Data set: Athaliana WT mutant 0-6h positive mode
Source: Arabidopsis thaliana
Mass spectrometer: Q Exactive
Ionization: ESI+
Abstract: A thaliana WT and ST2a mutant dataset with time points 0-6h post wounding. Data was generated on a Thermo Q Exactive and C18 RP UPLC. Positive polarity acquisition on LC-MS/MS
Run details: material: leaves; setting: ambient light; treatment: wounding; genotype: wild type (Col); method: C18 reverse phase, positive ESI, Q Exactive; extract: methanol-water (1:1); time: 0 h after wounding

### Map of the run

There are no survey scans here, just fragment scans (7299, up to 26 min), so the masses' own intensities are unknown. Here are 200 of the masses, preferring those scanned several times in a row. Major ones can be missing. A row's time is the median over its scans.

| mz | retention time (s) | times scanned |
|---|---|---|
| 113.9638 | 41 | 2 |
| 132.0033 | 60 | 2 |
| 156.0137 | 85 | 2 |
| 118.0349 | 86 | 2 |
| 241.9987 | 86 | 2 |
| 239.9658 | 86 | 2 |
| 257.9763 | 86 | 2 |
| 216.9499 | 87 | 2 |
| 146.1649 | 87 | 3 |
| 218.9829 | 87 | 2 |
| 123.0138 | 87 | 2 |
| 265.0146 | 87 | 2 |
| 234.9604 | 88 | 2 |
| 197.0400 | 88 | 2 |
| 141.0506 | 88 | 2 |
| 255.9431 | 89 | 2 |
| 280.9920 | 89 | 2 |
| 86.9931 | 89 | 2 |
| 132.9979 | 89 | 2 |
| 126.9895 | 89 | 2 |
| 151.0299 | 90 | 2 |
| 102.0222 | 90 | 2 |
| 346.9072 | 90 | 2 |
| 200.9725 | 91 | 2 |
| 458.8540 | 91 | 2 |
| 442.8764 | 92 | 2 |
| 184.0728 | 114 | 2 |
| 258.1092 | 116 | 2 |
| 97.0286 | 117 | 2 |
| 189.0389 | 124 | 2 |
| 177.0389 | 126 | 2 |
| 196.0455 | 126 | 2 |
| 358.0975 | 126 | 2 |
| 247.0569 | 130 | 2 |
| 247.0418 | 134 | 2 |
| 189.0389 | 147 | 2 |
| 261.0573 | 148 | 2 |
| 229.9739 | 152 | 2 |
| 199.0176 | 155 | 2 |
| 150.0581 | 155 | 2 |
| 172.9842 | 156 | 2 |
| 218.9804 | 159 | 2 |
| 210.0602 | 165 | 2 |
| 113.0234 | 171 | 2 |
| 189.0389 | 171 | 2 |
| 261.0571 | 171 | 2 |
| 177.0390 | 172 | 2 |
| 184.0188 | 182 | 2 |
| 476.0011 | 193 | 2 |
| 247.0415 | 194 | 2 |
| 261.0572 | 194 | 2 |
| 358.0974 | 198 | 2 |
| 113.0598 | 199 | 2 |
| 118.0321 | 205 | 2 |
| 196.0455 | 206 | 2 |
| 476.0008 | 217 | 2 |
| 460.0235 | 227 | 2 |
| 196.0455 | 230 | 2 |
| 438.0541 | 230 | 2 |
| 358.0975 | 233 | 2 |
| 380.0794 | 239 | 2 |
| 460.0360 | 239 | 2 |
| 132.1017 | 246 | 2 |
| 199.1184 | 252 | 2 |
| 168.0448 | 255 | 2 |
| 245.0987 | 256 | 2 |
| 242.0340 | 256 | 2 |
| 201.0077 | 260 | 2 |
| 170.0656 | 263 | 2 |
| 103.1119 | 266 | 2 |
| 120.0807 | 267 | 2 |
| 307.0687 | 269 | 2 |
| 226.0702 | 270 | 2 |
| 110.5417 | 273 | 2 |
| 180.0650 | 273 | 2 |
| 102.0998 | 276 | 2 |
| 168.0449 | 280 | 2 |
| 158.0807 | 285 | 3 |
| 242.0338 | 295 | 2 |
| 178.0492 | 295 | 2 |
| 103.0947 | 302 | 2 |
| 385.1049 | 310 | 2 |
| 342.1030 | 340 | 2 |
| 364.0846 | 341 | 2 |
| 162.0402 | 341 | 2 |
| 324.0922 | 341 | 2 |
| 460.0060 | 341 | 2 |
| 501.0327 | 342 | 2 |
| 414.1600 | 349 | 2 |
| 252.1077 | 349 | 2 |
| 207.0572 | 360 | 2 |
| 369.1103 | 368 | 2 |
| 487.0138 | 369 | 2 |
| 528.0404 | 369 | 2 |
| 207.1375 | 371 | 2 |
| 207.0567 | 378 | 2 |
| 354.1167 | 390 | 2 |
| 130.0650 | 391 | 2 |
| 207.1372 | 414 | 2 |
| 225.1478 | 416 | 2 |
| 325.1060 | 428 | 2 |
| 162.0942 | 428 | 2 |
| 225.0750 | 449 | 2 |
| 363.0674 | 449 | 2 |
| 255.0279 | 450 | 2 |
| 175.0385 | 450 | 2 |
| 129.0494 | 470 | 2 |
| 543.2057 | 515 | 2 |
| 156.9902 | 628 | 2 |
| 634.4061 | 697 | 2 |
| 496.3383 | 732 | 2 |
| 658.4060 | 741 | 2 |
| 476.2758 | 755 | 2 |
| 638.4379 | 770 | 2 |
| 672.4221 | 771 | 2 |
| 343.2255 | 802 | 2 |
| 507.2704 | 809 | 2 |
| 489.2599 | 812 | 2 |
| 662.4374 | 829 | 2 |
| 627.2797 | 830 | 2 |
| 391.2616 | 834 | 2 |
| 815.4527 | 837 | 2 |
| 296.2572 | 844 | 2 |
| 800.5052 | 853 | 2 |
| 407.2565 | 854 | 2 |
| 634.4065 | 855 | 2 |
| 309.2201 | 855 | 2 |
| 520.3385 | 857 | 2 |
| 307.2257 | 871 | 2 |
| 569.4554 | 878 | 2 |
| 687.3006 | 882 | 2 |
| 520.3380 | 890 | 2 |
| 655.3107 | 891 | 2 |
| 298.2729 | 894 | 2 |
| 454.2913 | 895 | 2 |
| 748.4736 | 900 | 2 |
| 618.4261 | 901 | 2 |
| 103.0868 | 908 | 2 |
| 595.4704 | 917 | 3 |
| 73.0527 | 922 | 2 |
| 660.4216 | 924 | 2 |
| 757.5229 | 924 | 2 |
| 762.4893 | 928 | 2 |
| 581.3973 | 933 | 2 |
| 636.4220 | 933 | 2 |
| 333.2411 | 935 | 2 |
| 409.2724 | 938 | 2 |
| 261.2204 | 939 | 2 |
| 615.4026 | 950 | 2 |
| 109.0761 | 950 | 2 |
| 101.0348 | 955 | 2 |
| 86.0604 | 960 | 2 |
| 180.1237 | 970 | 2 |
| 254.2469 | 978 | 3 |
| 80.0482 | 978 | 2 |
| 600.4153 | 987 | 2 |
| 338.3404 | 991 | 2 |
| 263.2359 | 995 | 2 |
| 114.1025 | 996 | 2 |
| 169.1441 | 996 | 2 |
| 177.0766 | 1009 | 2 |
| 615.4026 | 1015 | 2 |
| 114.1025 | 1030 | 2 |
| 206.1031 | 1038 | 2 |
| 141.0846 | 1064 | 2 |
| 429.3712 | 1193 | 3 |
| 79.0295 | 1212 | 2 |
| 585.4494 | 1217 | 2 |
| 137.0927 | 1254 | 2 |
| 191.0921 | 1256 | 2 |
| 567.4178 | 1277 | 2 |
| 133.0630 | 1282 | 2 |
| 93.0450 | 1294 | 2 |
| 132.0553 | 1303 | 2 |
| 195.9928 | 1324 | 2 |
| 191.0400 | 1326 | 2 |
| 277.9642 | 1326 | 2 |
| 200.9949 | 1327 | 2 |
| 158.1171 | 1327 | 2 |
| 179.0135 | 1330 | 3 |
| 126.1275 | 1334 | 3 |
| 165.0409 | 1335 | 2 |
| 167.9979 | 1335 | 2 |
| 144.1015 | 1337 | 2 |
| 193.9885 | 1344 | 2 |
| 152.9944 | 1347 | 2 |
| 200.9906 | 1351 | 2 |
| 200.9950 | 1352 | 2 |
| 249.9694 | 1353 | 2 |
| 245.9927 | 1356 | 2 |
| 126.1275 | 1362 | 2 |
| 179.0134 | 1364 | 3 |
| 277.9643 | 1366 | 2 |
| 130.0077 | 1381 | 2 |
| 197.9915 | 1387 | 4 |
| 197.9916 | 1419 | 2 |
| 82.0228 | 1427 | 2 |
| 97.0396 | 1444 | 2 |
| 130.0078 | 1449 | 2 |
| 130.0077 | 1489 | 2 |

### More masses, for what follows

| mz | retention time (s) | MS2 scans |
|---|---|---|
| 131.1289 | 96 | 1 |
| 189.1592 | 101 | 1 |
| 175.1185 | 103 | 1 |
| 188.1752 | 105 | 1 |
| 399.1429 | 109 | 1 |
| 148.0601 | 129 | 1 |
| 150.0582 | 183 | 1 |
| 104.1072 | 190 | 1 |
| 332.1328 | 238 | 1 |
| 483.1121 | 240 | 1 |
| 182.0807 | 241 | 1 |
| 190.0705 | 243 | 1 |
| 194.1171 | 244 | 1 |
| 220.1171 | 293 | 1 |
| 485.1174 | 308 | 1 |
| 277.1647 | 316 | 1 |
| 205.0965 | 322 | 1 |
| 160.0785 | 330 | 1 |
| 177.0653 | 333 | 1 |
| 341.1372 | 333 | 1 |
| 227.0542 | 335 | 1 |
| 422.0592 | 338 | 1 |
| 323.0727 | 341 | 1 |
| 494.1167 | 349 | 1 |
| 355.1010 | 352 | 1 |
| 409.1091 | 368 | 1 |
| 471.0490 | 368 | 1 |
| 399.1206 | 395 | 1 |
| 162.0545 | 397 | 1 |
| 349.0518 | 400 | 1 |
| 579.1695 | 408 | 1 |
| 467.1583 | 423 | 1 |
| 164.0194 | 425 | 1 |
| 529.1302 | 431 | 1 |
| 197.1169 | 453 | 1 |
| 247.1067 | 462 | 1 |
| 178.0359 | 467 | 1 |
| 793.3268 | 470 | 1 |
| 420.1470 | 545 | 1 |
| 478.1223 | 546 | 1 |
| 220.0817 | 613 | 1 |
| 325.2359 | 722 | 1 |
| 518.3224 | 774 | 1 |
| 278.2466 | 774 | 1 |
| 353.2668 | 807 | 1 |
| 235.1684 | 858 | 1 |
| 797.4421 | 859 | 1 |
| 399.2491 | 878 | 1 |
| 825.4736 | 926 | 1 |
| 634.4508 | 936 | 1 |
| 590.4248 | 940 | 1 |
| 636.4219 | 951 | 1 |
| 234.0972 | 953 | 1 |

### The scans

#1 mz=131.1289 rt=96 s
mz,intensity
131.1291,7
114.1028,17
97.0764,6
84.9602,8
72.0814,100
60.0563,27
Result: [M+H]+ of C5H14N4; best candidate, uncertain: Agmatine, N=C(N)NCCCCN. Estimated probability 0.68. Likely class: Organonitrogen compounds.
Candidates for C5H14N4 [M+H]+, with the chance of each:
68% Agmatine, N=C(N)NCCCCN
32% none of these
Peak assignments:
131.1291 = C5H15N4+ (precursor)
114.1028 = C5H12N3+ (loss of NH3)
72.0814 = C4H10N+ (loss of CH5N3)

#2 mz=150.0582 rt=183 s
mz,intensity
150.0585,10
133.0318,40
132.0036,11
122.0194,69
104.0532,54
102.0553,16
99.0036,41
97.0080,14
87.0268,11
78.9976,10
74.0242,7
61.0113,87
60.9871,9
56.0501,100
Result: [M+H]+ of C5H11NO2S, probably Methionine, CSCCC(N)C(=O)O. Estimated probability 0.89. Likely class: Carboxylic acids and derivatives.
Candidates for C5H11NO2S [M+H]+, with the chance of each:
89% Methionine, CSCCC(N)C(=O)O
11% none of these
Peak assignments:
150.0585 = C5H12NO2S+ (precursor)
133.0318 = C5H9O2S+ (loss of NH3)
104.0532 = C4H10NS+ (loss of CH2O2)
102.0553 = C4H8NO2+ (loss of CH4S)
87.0268 = C4H7S+ (loss of CH5NO2)
74.0242 = C2H4NO2+ (loss of C3H8S)
61.0113 = C2H5S+ (loss of C3H7NO2)
56.0501 = C3H6N+ (loss of C2H6O2S)

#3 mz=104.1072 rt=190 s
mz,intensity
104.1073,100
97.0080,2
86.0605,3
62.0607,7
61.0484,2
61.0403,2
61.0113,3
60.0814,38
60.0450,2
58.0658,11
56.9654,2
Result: [M]+ of C5H14NO; a weak lead is Choline, C[N+](C)(C)CCO or something close to it. Estimated probability 0.66. Likely class: Organonitrogen compounds.
Candidates for C5H14NO [M]+, with the chance of each:
47% Choline, C[N+](C)(C)CCO
53% none of these
Peak assignments:
104.1073 = C5H14NO+ (precursor)
62.0607 = C2H8NO+ (loss of C3H6)
60.0814 = C3H10N+ (loss of C2H4O)
60.0450 = C2H6NO+ (loss of C3H8)
58.0658 = C3H8N+ (loss of C2H6O)

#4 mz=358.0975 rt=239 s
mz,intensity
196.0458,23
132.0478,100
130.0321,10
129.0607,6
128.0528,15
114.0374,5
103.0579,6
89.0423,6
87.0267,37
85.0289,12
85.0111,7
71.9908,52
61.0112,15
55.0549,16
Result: [M+H]+ of C12H23NO7S2; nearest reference CS(=O)CCCCC(=NO)SC1OC(CO)C(O)C(O)C1O, or a close isomer.
Peak assignments:
132.0478 = C5H10NOS+
130.0321 = C5H8NOS+
128.0528 = C6H10NS+
103.0579 = C5H11S+
87.0267 = C4H7S+
85.0111 = C4H5S+
61.0112 = C2H5S+

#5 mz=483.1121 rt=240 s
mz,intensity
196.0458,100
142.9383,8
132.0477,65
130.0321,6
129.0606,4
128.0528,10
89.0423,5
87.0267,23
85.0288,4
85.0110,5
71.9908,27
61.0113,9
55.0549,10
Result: [M+NH4]+ of C14H27NO10S3; a weak lead is (Methylsulfinyl)hexyl glucosinolate, C[S+]([O-])CCCCCCC(=NOS(=O)(=O)O)SC1OC(CO)C(O)C(O)C1O or something close to it. Estimated probability 0.54. Likely class: Organooxygen compounds.
Candidates for C14H27NO10S3 [M+NH4]+, with the chance of each:
21% (Methylsulfinyl)hexyl glucosinolate, C[S+]([O-])CCCCCCC(=NOS(=O)(=O)O)SC1OC(CO)C(O)C(O)C1O
79% none of these
Peak assignments:
132.0477 = C5H10NOS+
130.0321 = C5H8NOS+
128.0528 = C6H10NS+
89.0423 = C4H9S+
87.0267 = C4H7S+
85.0288 = C4H5O2+
85.0110 = C4H5S+
71.9908 = C2H2NS+
61.0113 = C2H5S+
55.0549 = C4H7+

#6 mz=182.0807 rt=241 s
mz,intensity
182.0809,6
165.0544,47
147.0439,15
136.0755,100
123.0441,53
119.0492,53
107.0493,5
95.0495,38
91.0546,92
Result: C9H11NO3, seen as [M+H]+. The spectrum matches Tyrosine, NC(Cc1ccc(O)cc1)C(=O)O (MSI level 2). Stereochemistry is not determined. Class: Organic acids and derivatives > Carboxylic acids and derivatives.
Peak assignments:
182.0809 = C9H12NO3+ (precursor)
165.0544 = C9H9O3+ (loss of NH3)
147.0439 = C9H7O2+ (loss of H2O + NH3)
136.0755 = C8H10NO+ tyrosine immonium
123.0441 = C7H7O2+ (loss of C2H5NO)
119.0492 = C8H7O+ (loss of CH5NO2)
107.0493 = C7H7O+ hydroxybenzyl
95.0495 = C6H7O+ (piece *c1ccc(O)cc1)
91.0546 = C7H7+ benzyl/tropylium

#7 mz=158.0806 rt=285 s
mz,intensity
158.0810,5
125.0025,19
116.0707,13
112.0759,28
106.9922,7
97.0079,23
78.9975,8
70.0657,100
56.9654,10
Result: [M+H]+ of C7H11NO3, probably N-acetylproline, CC(=O)N1CCCC1C(=O)O. Estimated probability 0.80. Likely class: Carboxylic acids and derivatives.
Candidates for C7H11NO3 [M+H]+, with the chance of each:
80% N-acetylproline, CC(=O)N1CCCC1C(=O)O
3% 2-acetamidopent-4-enoic acid, C=CCC(NC(C)=O)C(=O)O
17% none of these
Peak assignments:
158.0810 = C7H12NO3+ (precursor)
116.0707 = C5H10NO2+ (loss of C2H2O)
112.0759 = C6H10NO+ (loss of CH2O2)
70.0657 = C4H8N+ pyrrolinium (proline/pyrrolidine immonium)

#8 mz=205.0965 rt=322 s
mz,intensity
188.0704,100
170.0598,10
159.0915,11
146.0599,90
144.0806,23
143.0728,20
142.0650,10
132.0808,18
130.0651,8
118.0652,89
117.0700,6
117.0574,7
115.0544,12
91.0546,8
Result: Neutral formula C11H12N2O2 ([M+H]+); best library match Tryptophan, SMILES NC(Cc1c[nH]c2ccccc12)C(=O)O. Class: Organoheterocyclic compounds > Indoles and derivatives.
Peak assignments:
188.0704 = C11H10NO2+ (loss of NH3)
170.0598 = C11H8NO+ (loss of H2O + NH3)
159.0915 = C10H11N2+ tryptophan immonium
146.0599 = C9H8NO+ (loss of C2H5NO)
144.0806 = C10H10N+ (loss of CH3NO2)
143.0728 = C10H9N+•
142.0650 = C10H8N+ (loss of CH5NO2)
132.0808 = C9H10N+ (piece *Cc1c[nH]c2ccccc12)
130.0651 = C9H8N+ indolylmethyl (quinolinium)
118.0652 = C8H8N+ (piece *c1c[nH]c2ccccc12)
117.0700 = C9H9+ (loss of C2H4N2O2)
115.0544 = C9H7+ (loss of C2H6N2O2)
91.0546 = C7H7+

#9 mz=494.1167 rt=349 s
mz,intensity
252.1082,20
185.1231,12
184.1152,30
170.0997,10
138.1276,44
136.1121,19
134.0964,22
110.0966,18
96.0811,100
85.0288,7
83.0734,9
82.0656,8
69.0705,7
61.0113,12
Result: [M+H]+ of C16H31NO10S3; best candidate, uncertain: (Methylsulfinyl)octyl glucosinolate, C[S+]([O-])CCCCCCCCC(=NOS(=O)(=O)O)SC1OC(CO)C(O)C(O)C1O. Estimated probability 0.54. Likely class: Organooxygen compounds.
Candidates for C16H31NO10S3 [M+H]+, with the chance of each:
54% (Methylsulfinyl)octyl glucosinolate, C[S+]([O-])CCCCCCCCC(=NOS(=O)(=O)O)SC1OC(CO)C(O)C(O)C1O
46% none of these
Peak assignments:
184.1152 = C10H18NS+
170.0997 = C9H16NS+
138.1276 = C9H16N+
136.1121 = C9H14N+
134.0964 = C9H12N+
110.0966 = C7H12N+
96.0811 = C6H10N+
85.0288 = C4H5O2+
82.0656 = C5H8N+
69.0705 = C5H9+
61.0113 = C2H5S+

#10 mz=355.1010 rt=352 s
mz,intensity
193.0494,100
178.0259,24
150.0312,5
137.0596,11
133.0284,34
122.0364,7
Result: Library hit: Scopolin; C16H18O9; [M+H]+; COc1cc2ccc(=O)oc2cc1OC1OC(CO)C(O)C(O)C1O. Ambiguous: Magnolioside (COc1cc2oc(=O)ccc2cc1OC1OC(CO)C(O)C(O)C1O) fits too. Belongs to Coumarins and derivatives.
Peak assignments:
193.0494 = C10H9O4+
178.0259 = C9H6O4+•
137.0596 = C8H9O2+
133.0284 = C8H5O2+

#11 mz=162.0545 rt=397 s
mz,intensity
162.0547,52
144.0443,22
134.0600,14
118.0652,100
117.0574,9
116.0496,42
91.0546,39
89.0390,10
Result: Neutral formula C9H7NO2 ([M+H]+); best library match Indole-3-carboxylic acid, SMILES O=C(O)c1c[nH]c2ccccc12. Belongs to Organoheterocyclic compounds / Indoles and derivatives.
Peak assignments:
162.0547 = C9H8NO2+ (precursor)
144.0443 = C9H6NO+ (loss of H2O)
134.0600 = C8H8NO+ (loss of CO)
118.0652 = C8H8N+ (loss of CO2)
116.0496 = C8H6N+ (loss of CH2O2)
91.0546 = C7H7+ (loss of C2HNO2)
89.0390 = C7H5+ (loss of C2H3NO2)

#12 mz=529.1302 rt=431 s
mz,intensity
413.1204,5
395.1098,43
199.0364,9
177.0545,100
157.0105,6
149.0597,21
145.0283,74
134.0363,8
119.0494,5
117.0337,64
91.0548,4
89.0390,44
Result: [M+Na]+ of C24H26O12; a weak lead is Feruloylmalate(4-O-8)Coniferyl alcohol-2, COc1cc(C(O)C(CO)Oc2ccc(C=CC(=O)OC(CC(=O)O)C(=O)O)cc2OC)ccc1O or something close to it. Estimated probability 0.54. Likely class: Cinnamic acids and derivatives.
Peak assignments:
413.1204 = C20H22NaO8+
395.1098 = C20H20NaO7+
199.0364 = C10H8NaO3+
177.0545 = C10H9O3+
157.0105 = C4H6NaO5+
149.0597 = C9H9O2+
145.0283 = C9H5O2+
119.0494 = C8H7O+
117.0337 = C8H5O+
91.0548 = C7H7+
89.0390 = C7H5+

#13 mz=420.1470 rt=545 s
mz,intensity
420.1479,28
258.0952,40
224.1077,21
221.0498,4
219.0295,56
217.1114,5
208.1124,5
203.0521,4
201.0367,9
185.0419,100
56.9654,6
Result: [M+Na]+ of C16H31NO6S2; probably 8-methylthiooctylglucosinolate, CSCCCCCCCCC(=NO)SC1OC(CO)C(O)C(O)C1O or a near isomer. Estimated probability 0.88. Likely class: Organooxygen compounds.
Candidates for C16H31NO6S2 [M+Na]+, with the chance of each:
35% 8-methylthiooctylglucosinolate, CSCCCCCCCCC(=NO)SC1OC(CO)C(O)C(O)C1O
65% none of these
Peak assignments:
420.1479 = C16H31NNaO6S2+ (precursor)
208.1124 = C15H14N+
203.0521 = C12H11OS+

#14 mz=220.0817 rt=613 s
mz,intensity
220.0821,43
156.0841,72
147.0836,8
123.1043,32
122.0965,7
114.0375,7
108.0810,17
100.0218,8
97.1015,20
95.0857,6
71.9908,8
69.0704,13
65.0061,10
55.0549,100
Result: Putatively 7-Methylsulfinylheptyl isothiocyanate (C9H17NOS2, [M+H]+): CS(=O)CCCCCCCN=C=S. (Organosulfur compounds > Sulfoxides).
Peak assignments:
220.0821 = C9H18NOS2+ (precursor)
156.0841 = C8H14NS+ (piece *CCCCCCCN=C=S)
147.0836 = C7H15OS+ (piece *CCCCCCS(C)=O)
122.0965 = C8H12N+
114.0375 = C5H8NS+ (piece *CCCCN=C=S)
108.0810 = C7H10N+
100.0218 = C4H6NS+ (piece *CCCN=C=S)
97.1015 = C7H13+
95.0857 = C7H11+
71.9908 = C2H2NS+
69.0704 = C5H9+
65.0061 = CH5OS+
55.0549 = C4H7+

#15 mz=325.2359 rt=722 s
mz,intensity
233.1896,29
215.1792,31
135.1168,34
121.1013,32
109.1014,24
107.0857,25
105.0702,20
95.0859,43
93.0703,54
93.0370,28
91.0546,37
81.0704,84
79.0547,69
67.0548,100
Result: Probably MG 16:3, C19H32O4, as [M+H]+. Estimated probability 0.85.
Peak assignments:
233.1896 = C16H25O+ (loss of C3H8O3)
215.1792 = C16H23+
135.1168 = C10H15+
121.1013 = C9H13+
109.1014 = C8H13+
107.0857 = C8H11+
105.0702 = C8H9+
95.0859 = C7H11+
93.0703 = C7H9+
91.0546 = C7H7+
81.0704 = C6H9+
79.0547 = C6H7+
67.0548 = C5H7+

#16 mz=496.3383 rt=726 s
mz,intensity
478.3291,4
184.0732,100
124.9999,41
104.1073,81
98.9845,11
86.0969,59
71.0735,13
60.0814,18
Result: Level 3: LPC 16:0 | C24H50NO7P | [M+H]+.
Peak assignments:
478.3291 = C24H49NO6P+ (loss of H2O)
184.0732 = C5H15NO4P+
124.9999 = C2H6O4P+
104.1073 = C5H14NO+
98.9845 = H4O4P+
86.0969 = C5H12N+
60.0814 = C3H10N+

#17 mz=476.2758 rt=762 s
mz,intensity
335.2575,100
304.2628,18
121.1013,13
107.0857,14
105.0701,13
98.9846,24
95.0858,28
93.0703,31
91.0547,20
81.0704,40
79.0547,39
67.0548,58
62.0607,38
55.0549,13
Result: LPE 18:3, C23H42NO7P, [M+H]+; lysophosphatidylethanolamine by its class-specific fragments.
Peak assignments:
121.1013 = C9H13+
107.0857 = C8H11+
105.0701 = C8H9+
98.9846 = H4O4P+
95.0858 = C7H11+
93.0703 = C7H9+
91.0547 = C7H7+
81.0704 = C6H9+
79.0547 = C6H7+
67.0548 = C5H7+
62.0607 = C2H8NO+
55.0549 = C4H7+

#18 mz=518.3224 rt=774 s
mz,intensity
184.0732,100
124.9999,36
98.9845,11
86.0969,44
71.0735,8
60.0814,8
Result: [M+H]+ of LPC 18:3, C26H48NO7P (rule-based lipid annotation).
Peak assignments:
184.0732 = C5H15NO4P+
124.9999 = C2H6O4P+
98.9845 = H4O4P+
86.0969 = C5H12N+
60.0814 = C3H10N+

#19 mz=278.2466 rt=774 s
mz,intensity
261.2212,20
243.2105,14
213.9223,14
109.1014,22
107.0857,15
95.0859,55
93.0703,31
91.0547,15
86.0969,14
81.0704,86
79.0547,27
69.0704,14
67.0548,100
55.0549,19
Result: A weak lead: FA 18:3 amide, C18H31NO, [M+H]+. Estimated probability 0.54.
Peak assignments:
261.2212 = C18H29O+ (loss of NH3)
243.2105 = C18H27+ (loss of H2O + NH3)
109.1014 = C8H13+
107.0857 = C8H11+
95.0859 = C7H11+
93.0703 = C7H9+
91.0547 = C7H7+
86.0969 = C5H12N+
81.0704 = C6H9+
79.0547 = C6H7+
69.0704 = C5H9+
67.0548 = C5H7+
55.0549 = C4H7+

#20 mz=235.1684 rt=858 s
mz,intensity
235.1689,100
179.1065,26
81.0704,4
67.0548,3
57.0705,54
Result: [M+H]+ of C15H22O2; a weak lead is 3,5-Ditert-butyl-4-hydroxybenzaldehyde, CC(C)(C)c1cc(C=O)cc(C(C)(C)C)c1O or something close to it. Estimated probability 0.57.
Candidates for C15H22O2 [M+H]+, with the chance of each:
43% 3,5-Ditert-butyl-4-hydroxybenzaldehyde, CC(C)(C)c1cc(C=O)cc(C(C)(C)C)c1O
6% 3,5-Di-tert-butylsalicylaldehyde, CC(C)(C)c1cc(C=O)c(O)c(C(C)(C)C)c1
51% none of these
Peak assignments:
235.1689 = C15H23O2+ (precursor)
179.1065 = C11H15O2+ (loss of C4H8)
81.0704 = C6H9+
67.0548 = C5H7+
57.0705 = C4H9+

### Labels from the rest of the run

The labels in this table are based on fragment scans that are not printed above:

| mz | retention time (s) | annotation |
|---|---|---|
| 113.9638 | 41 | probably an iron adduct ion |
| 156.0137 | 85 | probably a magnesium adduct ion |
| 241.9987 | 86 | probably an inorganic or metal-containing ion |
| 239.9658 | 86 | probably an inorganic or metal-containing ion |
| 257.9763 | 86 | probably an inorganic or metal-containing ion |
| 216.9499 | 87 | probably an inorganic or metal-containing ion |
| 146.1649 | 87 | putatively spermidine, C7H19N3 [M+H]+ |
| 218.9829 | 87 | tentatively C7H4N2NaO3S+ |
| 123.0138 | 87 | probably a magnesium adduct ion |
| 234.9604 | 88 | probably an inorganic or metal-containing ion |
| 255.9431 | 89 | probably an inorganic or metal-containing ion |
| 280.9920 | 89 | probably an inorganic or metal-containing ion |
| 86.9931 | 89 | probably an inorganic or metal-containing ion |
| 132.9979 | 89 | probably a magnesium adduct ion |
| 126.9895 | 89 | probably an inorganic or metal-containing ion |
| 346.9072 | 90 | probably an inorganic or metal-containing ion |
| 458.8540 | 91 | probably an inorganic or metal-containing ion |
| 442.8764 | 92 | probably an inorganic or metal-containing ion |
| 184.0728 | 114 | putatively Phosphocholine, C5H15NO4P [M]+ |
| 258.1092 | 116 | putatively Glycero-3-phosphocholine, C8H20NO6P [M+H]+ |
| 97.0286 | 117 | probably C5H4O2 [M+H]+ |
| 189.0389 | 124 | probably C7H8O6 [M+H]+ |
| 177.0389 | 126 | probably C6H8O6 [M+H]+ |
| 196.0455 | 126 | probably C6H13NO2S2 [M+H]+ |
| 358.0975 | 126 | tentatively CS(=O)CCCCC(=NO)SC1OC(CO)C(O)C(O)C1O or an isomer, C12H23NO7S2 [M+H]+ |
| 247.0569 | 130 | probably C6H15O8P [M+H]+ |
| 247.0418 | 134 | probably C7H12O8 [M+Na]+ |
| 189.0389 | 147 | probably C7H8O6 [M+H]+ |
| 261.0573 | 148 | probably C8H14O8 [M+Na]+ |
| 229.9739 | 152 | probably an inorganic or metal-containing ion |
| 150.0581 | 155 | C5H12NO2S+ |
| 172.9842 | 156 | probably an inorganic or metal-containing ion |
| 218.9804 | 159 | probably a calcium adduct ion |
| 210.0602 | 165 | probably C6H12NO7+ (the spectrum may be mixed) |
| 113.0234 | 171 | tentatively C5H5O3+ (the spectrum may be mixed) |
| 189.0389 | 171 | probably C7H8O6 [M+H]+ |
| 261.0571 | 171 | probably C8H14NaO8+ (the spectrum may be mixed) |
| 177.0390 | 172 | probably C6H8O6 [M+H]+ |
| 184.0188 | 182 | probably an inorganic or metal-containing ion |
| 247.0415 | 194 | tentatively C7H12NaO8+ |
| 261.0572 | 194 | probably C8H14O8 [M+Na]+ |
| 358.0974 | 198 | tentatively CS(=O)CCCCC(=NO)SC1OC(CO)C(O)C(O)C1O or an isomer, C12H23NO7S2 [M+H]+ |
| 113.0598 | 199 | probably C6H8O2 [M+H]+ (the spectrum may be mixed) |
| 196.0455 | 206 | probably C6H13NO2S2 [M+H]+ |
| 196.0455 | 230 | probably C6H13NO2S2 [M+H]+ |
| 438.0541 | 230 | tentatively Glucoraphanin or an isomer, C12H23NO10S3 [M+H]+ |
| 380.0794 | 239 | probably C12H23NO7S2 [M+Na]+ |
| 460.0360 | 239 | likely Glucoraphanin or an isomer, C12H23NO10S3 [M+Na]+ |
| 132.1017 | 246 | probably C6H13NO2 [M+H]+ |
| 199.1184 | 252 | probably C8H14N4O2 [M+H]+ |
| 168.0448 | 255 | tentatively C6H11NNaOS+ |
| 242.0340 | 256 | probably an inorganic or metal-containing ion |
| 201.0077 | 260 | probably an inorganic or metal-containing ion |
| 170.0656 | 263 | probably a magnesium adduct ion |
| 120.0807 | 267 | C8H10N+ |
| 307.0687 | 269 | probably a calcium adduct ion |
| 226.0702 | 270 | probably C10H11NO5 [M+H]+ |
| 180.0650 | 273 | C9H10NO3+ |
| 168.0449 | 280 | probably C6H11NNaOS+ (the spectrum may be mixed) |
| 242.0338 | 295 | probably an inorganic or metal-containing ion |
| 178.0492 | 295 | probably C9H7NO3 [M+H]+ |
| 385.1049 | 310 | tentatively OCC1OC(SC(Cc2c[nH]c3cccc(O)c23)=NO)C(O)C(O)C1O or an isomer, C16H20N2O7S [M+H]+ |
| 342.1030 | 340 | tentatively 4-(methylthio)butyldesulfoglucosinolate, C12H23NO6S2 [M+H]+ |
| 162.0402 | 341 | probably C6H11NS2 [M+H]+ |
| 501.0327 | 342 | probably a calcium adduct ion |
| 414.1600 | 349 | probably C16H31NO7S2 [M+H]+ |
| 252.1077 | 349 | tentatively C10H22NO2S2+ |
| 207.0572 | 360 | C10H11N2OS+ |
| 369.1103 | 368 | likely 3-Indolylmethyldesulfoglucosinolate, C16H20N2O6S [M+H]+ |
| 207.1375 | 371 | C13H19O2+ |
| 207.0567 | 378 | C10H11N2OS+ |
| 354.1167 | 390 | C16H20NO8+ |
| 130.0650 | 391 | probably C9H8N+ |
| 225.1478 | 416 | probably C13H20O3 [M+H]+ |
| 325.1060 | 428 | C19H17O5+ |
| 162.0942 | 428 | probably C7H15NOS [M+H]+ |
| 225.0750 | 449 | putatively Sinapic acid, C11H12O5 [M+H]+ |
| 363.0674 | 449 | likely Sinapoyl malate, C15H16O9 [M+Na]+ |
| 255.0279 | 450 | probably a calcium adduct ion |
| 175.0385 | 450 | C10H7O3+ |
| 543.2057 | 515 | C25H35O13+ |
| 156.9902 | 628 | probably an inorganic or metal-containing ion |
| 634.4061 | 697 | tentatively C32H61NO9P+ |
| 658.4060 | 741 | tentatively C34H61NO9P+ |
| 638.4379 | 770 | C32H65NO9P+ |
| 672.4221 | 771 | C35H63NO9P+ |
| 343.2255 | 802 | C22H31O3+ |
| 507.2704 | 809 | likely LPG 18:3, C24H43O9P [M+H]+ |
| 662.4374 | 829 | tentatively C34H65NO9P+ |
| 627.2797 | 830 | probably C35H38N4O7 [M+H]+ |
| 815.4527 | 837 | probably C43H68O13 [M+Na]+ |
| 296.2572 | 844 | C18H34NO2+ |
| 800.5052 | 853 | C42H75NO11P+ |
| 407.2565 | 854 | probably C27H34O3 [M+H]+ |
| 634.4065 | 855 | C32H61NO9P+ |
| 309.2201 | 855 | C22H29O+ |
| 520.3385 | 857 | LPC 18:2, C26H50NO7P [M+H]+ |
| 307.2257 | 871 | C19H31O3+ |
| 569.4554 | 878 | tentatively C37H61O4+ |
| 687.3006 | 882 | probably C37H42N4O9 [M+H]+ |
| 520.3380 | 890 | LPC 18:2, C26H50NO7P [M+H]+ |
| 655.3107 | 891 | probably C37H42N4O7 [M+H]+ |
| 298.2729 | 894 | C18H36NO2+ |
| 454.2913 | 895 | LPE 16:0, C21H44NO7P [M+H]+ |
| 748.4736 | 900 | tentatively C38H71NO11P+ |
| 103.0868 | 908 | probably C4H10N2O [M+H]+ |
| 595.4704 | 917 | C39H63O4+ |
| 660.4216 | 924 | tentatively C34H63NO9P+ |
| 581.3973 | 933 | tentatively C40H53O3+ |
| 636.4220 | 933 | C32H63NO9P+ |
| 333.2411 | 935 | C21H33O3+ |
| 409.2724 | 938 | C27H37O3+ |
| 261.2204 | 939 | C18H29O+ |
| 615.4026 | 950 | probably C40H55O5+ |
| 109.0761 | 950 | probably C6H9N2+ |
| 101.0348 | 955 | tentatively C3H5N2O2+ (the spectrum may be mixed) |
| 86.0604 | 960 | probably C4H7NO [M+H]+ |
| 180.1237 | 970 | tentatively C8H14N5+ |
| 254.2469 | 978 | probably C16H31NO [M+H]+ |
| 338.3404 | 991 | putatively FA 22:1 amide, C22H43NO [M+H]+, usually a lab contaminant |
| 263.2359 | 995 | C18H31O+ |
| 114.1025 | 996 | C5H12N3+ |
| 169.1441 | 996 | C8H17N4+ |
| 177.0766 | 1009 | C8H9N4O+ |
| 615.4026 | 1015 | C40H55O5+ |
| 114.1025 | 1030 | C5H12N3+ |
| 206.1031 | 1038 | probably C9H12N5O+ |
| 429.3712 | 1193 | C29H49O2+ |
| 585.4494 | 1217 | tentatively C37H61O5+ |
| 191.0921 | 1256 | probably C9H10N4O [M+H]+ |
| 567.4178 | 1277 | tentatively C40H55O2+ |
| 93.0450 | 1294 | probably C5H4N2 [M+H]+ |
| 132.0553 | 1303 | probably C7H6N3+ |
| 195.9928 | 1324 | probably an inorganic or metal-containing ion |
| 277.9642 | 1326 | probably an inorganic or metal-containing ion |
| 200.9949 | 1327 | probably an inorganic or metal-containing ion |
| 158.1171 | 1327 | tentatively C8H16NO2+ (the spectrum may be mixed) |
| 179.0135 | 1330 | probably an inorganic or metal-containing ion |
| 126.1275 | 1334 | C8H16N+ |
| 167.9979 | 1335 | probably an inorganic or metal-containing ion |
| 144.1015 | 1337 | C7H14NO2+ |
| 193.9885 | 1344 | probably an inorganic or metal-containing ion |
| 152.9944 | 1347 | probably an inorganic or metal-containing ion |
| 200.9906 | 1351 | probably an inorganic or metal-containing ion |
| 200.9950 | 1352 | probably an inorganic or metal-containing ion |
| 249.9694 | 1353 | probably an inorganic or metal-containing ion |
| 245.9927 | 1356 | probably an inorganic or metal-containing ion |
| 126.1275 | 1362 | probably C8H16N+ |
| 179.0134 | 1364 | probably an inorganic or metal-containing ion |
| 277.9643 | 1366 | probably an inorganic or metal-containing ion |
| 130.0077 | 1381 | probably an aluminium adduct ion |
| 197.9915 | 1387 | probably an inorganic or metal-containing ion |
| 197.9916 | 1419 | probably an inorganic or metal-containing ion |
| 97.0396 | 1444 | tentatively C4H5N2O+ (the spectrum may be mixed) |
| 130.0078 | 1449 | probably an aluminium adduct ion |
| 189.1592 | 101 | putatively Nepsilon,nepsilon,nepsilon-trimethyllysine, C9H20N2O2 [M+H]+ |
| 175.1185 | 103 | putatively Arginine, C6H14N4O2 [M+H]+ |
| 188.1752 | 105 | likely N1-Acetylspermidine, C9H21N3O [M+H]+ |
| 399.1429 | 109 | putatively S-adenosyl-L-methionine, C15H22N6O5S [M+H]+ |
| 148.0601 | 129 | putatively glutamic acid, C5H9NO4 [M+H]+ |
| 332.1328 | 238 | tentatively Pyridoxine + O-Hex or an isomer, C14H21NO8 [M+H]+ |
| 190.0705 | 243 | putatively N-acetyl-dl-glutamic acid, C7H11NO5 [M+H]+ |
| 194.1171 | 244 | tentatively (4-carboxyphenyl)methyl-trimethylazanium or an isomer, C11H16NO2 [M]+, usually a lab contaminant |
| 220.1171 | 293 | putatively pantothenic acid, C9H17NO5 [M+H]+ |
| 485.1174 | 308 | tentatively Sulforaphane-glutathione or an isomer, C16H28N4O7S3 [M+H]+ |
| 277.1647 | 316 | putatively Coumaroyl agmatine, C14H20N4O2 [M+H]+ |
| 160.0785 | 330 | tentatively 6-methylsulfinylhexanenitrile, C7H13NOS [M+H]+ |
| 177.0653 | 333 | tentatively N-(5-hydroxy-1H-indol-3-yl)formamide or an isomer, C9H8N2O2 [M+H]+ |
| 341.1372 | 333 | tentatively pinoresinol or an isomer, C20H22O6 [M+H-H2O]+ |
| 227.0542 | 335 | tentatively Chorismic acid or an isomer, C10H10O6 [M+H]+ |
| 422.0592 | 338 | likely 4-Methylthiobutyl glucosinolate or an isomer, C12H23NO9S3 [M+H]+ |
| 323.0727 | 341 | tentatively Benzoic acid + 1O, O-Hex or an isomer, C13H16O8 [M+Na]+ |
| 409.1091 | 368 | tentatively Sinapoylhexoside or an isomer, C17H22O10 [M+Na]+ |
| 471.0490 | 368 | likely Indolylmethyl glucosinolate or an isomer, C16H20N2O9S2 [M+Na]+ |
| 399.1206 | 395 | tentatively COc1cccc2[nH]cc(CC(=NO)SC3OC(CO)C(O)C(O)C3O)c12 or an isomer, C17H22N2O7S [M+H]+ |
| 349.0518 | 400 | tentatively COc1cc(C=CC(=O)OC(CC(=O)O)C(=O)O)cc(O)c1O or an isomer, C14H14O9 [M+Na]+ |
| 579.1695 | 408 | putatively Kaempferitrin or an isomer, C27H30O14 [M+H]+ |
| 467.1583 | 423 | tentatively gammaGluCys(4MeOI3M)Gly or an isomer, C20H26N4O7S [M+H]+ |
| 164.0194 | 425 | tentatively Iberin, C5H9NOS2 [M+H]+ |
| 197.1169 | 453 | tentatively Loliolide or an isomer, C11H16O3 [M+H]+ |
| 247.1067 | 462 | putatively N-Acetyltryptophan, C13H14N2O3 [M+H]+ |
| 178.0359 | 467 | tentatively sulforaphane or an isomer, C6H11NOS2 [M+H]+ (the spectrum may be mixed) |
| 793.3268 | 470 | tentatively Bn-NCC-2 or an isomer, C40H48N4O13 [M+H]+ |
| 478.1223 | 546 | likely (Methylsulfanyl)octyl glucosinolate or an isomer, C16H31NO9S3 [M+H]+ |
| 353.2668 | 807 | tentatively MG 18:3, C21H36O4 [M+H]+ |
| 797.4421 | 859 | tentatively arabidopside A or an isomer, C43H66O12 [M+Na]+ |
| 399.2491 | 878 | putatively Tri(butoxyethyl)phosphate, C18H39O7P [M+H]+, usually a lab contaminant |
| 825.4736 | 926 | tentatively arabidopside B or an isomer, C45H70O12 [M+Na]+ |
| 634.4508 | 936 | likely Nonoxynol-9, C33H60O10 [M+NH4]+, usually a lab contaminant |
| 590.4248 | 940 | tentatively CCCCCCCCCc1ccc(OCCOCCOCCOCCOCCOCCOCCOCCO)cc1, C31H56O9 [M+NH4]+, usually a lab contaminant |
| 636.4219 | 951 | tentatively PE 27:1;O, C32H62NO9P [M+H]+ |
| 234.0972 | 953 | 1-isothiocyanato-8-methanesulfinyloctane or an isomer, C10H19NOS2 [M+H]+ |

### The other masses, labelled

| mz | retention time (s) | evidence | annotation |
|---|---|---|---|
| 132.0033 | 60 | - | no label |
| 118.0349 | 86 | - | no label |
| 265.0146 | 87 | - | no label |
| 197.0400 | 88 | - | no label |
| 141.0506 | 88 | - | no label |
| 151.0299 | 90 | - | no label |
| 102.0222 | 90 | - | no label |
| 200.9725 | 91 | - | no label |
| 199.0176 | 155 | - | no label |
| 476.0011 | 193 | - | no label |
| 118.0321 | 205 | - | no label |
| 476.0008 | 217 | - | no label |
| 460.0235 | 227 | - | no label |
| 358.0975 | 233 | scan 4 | tentatively CS(=O)CCCCC(=NO)SC1OC(CO)C(O)C(O)C1O or an isomer, C12H23NO7S2 [M+H]+ |
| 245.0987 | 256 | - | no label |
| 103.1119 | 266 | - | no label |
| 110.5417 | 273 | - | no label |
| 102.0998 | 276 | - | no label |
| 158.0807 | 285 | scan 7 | likely N-acetylproline, C7H11NO3 [M+H]+ |
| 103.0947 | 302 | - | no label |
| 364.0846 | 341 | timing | probably [M+Na]+ of the molecule that gives 342.1030 (tentatively 4-(methylthio)butyldesulfoglucosinolate) |
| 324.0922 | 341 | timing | probably [M+H-H2O]+ of the molecule that gives 342.1030 (tentatively 4-(methylthio)butyldesulfoglucosinolate) |
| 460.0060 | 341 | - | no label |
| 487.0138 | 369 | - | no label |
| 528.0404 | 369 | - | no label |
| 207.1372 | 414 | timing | probably [M+H-H2O]+ of the molecule that gives 225.1478 (C13H20O3) |
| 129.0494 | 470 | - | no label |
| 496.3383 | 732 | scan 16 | LPC 16:0, C24H50NO7P [M+H]+ |
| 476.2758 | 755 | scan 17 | LPE 18:3, C23H42NO7P [M+H]+ |
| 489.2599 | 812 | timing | probably [M+H-H2O]+ of the molecule that gives 507.2704 (likely LPG 18:3) |
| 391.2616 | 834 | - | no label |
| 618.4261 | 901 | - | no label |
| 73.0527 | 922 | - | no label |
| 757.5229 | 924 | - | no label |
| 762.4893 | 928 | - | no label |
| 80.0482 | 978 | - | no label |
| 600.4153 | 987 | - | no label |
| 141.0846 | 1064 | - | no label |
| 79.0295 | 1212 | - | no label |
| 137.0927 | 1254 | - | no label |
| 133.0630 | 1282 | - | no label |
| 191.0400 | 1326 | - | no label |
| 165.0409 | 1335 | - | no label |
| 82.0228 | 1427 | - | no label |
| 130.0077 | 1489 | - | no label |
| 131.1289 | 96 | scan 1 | tentatively Agmatine, C5H14N4 [M+H]+ |
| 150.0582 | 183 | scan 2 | likely Methionine, C5H11NO2S [M+H]+ |
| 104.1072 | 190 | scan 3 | tentatively Choline or an isomer, C5H14NO [M]+ |
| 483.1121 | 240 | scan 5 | tentatively (Methylsulfinyl)hexyl glucosinolate or an isomer, C14H27NO10S3 [M+NH4]+ |
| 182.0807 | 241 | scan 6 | putatively Tyrosine, C9H11NO3 [M+H]+ |
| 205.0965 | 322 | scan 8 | putatively Tryptophan, C11H12N2O2 [M+H]+ |
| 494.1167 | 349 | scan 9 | tentatively (Methylsulfinyl)octyl glucosinolate, C16H31NO10S3 [M+H]+ |
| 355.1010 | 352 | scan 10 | putatively Scopolin or an isomer, C16H18O9 [M+H]+ |
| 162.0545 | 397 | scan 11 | putatively Indole-3-carboxylic acid, C9H7NO2 [M+H]+ |
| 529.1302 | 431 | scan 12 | tentatively Feruloylmalate(4-O-8)Coniferyl alcohol-2 or an isomer, C24H26O12 [M+Na]+ |
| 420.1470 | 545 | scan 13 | likely 8-methylthiooctylglucosinolate or an isomer, C16H31NO6S2 [M+Na]+ |
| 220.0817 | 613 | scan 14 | putatively 7-Methylsulfinylheptyl isothiocyanate, C9H17NOS2 [M+H]+ |
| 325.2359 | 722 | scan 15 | likely MG 16:3, C19H32O4 [M+H]+ |
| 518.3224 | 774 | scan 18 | LPC 18:3, C26H48NO7P [M+H]+ |
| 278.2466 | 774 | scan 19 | tentatively FA 18:3 amide, C18H31NO [M+H]+ |
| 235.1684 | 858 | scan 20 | tentatively 3,5-Ditert-butyl-4-hydroxybenzaldehyde or an isomer, C15H22O2 [M+H]+, usually a lab contaminant |

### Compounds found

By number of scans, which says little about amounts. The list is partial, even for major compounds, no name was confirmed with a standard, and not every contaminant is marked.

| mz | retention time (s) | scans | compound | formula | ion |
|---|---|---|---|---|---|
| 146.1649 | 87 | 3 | putatively spermidine | C7H19N3 | [M+H]+ |
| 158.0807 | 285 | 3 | likely N-acetylproline | C7H11NO3 | [M+H]+ |
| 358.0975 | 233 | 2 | tentatively CS(=O)CCCCC(=NO)SC1OC(CO)C(O)C(O)C1O or an isomer | C12H23NO7S2 | [M+H]+ |
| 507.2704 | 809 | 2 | likely LPG 18:3 | C24H43O9P | [M+H]+ |
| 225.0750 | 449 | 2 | putatively Sinapic acid | C11H12O5 | [M+H]+ |
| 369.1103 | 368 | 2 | likely 3-Indolylmethyldesulfoglucosinolate | C16H20N2O6S | [M+H]+ |
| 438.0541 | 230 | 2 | tentatively Glucoraphanin or an isomer | C12H23NO10S3 | [M+H]+ |
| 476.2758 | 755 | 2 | LPE 18:3 | C23H42NO7P | [M+H]+ |
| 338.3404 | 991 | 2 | putatively FA 22:1 amide, usually a lab contaminant | C22H43NO | [M+H]+ |
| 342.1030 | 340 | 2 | tentatively 4-(methylthio)butyldesulfoglucosinolate | C12H23NO6S2 | [M+H]+ |
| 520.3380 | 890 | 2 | LPC 18:2 | C26H50NO7P | [M+H]+ |
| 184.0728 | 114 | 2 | putatively Phosphocholine | C5H15NO4P | [M]+ |
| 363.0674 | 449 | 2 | likely Sinapoyl malate | C15H16O9 | [M+Na]+ |
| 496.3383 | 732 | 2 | LPC 16:0 | C24H50NO7P | [M+H]+ |
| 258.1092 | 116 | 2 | putatively Glycero-3-phosphocholine | C8H20NO6P | [M+H]+ |
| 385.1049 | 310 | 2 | tentatively OCC1OC(SC(Cc2c[nH]c3cccc(O)c23)=NO)C(O)C(O)C1O or an isomer | C16H20N2O7S | [M+H]+ |
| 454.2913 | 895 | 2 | LPE 16:0 | C21H44NO7P | [M+H]+ |
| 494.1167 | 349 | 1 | tentatively (Methylsulfinyl)octyl glucosinolate | C16H31NO10S3 | [M+H]+ |
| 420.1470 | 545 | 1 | likely 8-methylthiooctylglucosinolate or an isomer | C16H31NO6S2 | [M+Na]+ |
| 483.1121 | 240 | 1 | tentatively (Methylsulfinyl)hexyl glucosinolate or an isomer | C14H27NO10S3 | [M+NH4]+ |
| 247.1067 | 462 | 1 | putatively N-Acetyltryptophan | C13H14N2O3 | [M+H]+ |
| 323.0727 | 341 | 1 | tentatively Benzoic acid + 1O, O-Hex or an isomer | C13H16O8 | [M+Na]+ |
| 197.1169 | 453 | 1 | tentatively Loliolide or an isomer | C11H16O3 | [M+H]+ |
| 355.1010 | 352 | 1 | putatively Scopolin or an isomer | C16H18O9 | [M+H]+ |
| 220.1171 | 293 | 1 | putatively pantothenic acid | C9H17NO5 | [M+H]+ |
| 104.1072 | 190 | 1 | tentatively Choline or an isomer | C5H14NO | [M]+ |
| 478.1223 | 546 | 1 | likely (Methylsulfanyl)octyl glucosinolate or an isomer | C16H31NO9S3 | [M+H]+ |
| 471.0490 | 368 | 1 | likely Indolylmethyl glucosinolate or an isomer | C16H20N2O9S2 | [M+Na]+ |
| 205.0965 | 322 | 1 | putatively Tryptophan | C11H12N2O2 | [M+H]+ |
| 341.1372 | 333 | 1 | tentatively pinoresinol or an isomer | C20H22O6 | [M+H-H2O]+ |
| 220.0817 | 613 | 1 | putatively 7-Methylsulfinylheptyl isothiocyanate | C9H17NOS2 | [M+H]+ |
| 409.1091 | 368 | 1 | tentatively Sinapoylhexoside or an isomer | C17H22O10 | [M+Na]+ |
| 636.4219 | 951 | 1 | tentatively PE 27:1;O | C32H62NO9P | [M+H]+ |
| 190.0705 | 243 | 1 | putatively N-acetyl-dl-glutamic acid | C7H11NO5 | [M+H]+ |
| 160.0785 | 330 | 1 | tentatively 6-methylsulfinylhexanenitrile | C7H13NOS | [M+H]+ |
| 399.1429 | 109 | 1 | putatively S-adenosyl-L-methionine | C15H22N6O5S | [M+H]+ |
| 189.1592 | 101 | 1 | putatively Nepsilon,nepsilon,nepsilon-trimethyllysine | C9H20N2O2 | [M+H]+ |
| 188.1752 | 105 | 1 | likely N1-Acetylspermidine | C9H21N3O | [M+H]+ |
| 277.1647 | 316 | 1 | putatively Coumaroyl agmatine | C14H20N4O2 | [M+H]+ |
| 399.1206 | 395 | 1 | tentatively COc1cccc2[nH]cc(CC(=NO)SC3OC(CO)C(O)C(O)C3O)c12 or an isomer | C17H22N2O7S | [M+H]+ |
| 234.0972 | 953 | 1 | 1-isothiocyanato-8-methanesulfinyloctane or an isomer | C10H19NOS2 | [M+H]+ |
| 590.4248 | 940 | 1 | tentatively CCCCCCCCCc1ccc(OCCOCCOCCOCCOCCOCCOCCOCCO)cc1, usually a lab contaminant | C31H56O9 | [M+NH4]+ |
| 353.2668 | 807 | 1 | tentatively MG 18:3 | C21H36O4 | [M+H]+ |
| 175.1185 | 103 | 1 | putatively Arginine | C6H14N4O2 | [M+H]+ |
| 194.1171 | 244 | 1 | tentatively (4-carboxyphenyl)methyl-trimethylazanium or an isomer, usually a lab contaminant | C11H16NO2 | [M]+ |
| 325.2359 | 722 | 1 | likely MG 16:3 | C19H32O4 | [M+H]+ |
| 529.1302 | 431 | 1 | tentatively Feruloylmalate(4-O-8)Coniferyl alcohol-2 or an isomer | C24H26O12 | [M+Na]+ |
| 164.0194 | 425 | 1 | tentatively Iberin | C5H9NOS2 | [M+H]+ |
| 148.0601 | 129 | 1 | putatively glutamic acid | C5H9NO4 | [M+H]+ |
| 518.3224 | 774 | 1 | LPC 18:3 | C26H48NO7P | [M+H]+ |
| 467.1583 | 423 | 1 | tentatively gammaGluCys(4MeOI3M)Gly or an isomer | C20H26N4O7S | [M+H]+ |
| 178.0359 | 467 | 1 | tentatively sulforaphane or an isomer (the spectrum may be mixed) | C6H11NOS2 | [M+H]+ |
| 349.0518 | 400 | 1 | tentatively COc1cc(C=CC(=O)OC(CC(=O)O)C(=O)O)cc(O)c1O or an isomer | C14H14O9 | [M+Na]+ |
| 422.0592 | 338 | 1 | likely 4-Methylthiobutyl glucosinolate or an isomer | C12H23NO9S3 | [M+H]+ |
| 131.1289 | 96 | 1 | tentatively Agmatine | C5H14N4 | [M+H]+ |
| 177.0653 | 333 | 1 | tentatively N-(5-hydroxy-1H-indol-3-yl)formamide or an isomer | C9H8N2O2 | [M+H]+ |
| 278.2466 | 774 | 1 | tentatively FA 18:3 amide | C18H31NO | [M+H]+ |
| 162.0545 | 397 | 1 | putatively Indole-3-carboxylic acid | C9H7NO2 | [M+H]+ |
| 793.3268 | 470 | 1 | tentatively Bn-NCC-2 or an isomer | C40H48N4O13 | [M+H]+ |
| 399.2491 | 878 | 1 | putatively Tri(butoxyethyl)phosphate, usually a lab contaminant | C18H39O7P | [M+H]+ |
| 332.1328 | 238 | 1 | tentatively Pyridoxine + O-Hex or an isomer | C14H21NO8 | [M+H]+ |
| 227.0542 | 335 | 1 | tentatively Chorismic acid or an isomer | C10H10O6 | [M+H]+ |
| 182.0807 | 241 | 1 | putatively Tyrosine | C9H11NO3 | [M+H]+ |
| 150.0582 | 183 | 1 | likely Methionine | C5H11NO2S | [M+H]+ |
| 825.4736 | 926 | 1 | tentatively arabidopside B or an isomer | C45H70O12 | [M+Na]+ |
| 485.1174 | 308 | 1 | tentatively Sulforaphane-glutathione or an isomer | C16H28N4O7S3 | [M+H]+ |
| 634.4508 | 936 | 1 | likely Nonoxynol-9, usually a lab contaminant | C33H60O10 | [M+NH4]+ |
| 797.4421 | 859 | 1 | tentatively arabidopside A or an isomer | C43H66O12 | [M+Na]+ |
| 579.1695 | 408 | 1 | putatively Kaempferitrin or an isomer | C27H30O14 | [M+H]+ |
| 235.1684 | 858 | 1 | tentatively 3,5-Ditert-butyl-4-hydroxybenzaldehyde or an isomer, usually a lab contaminant | C15H22O2 | [M+H]+ |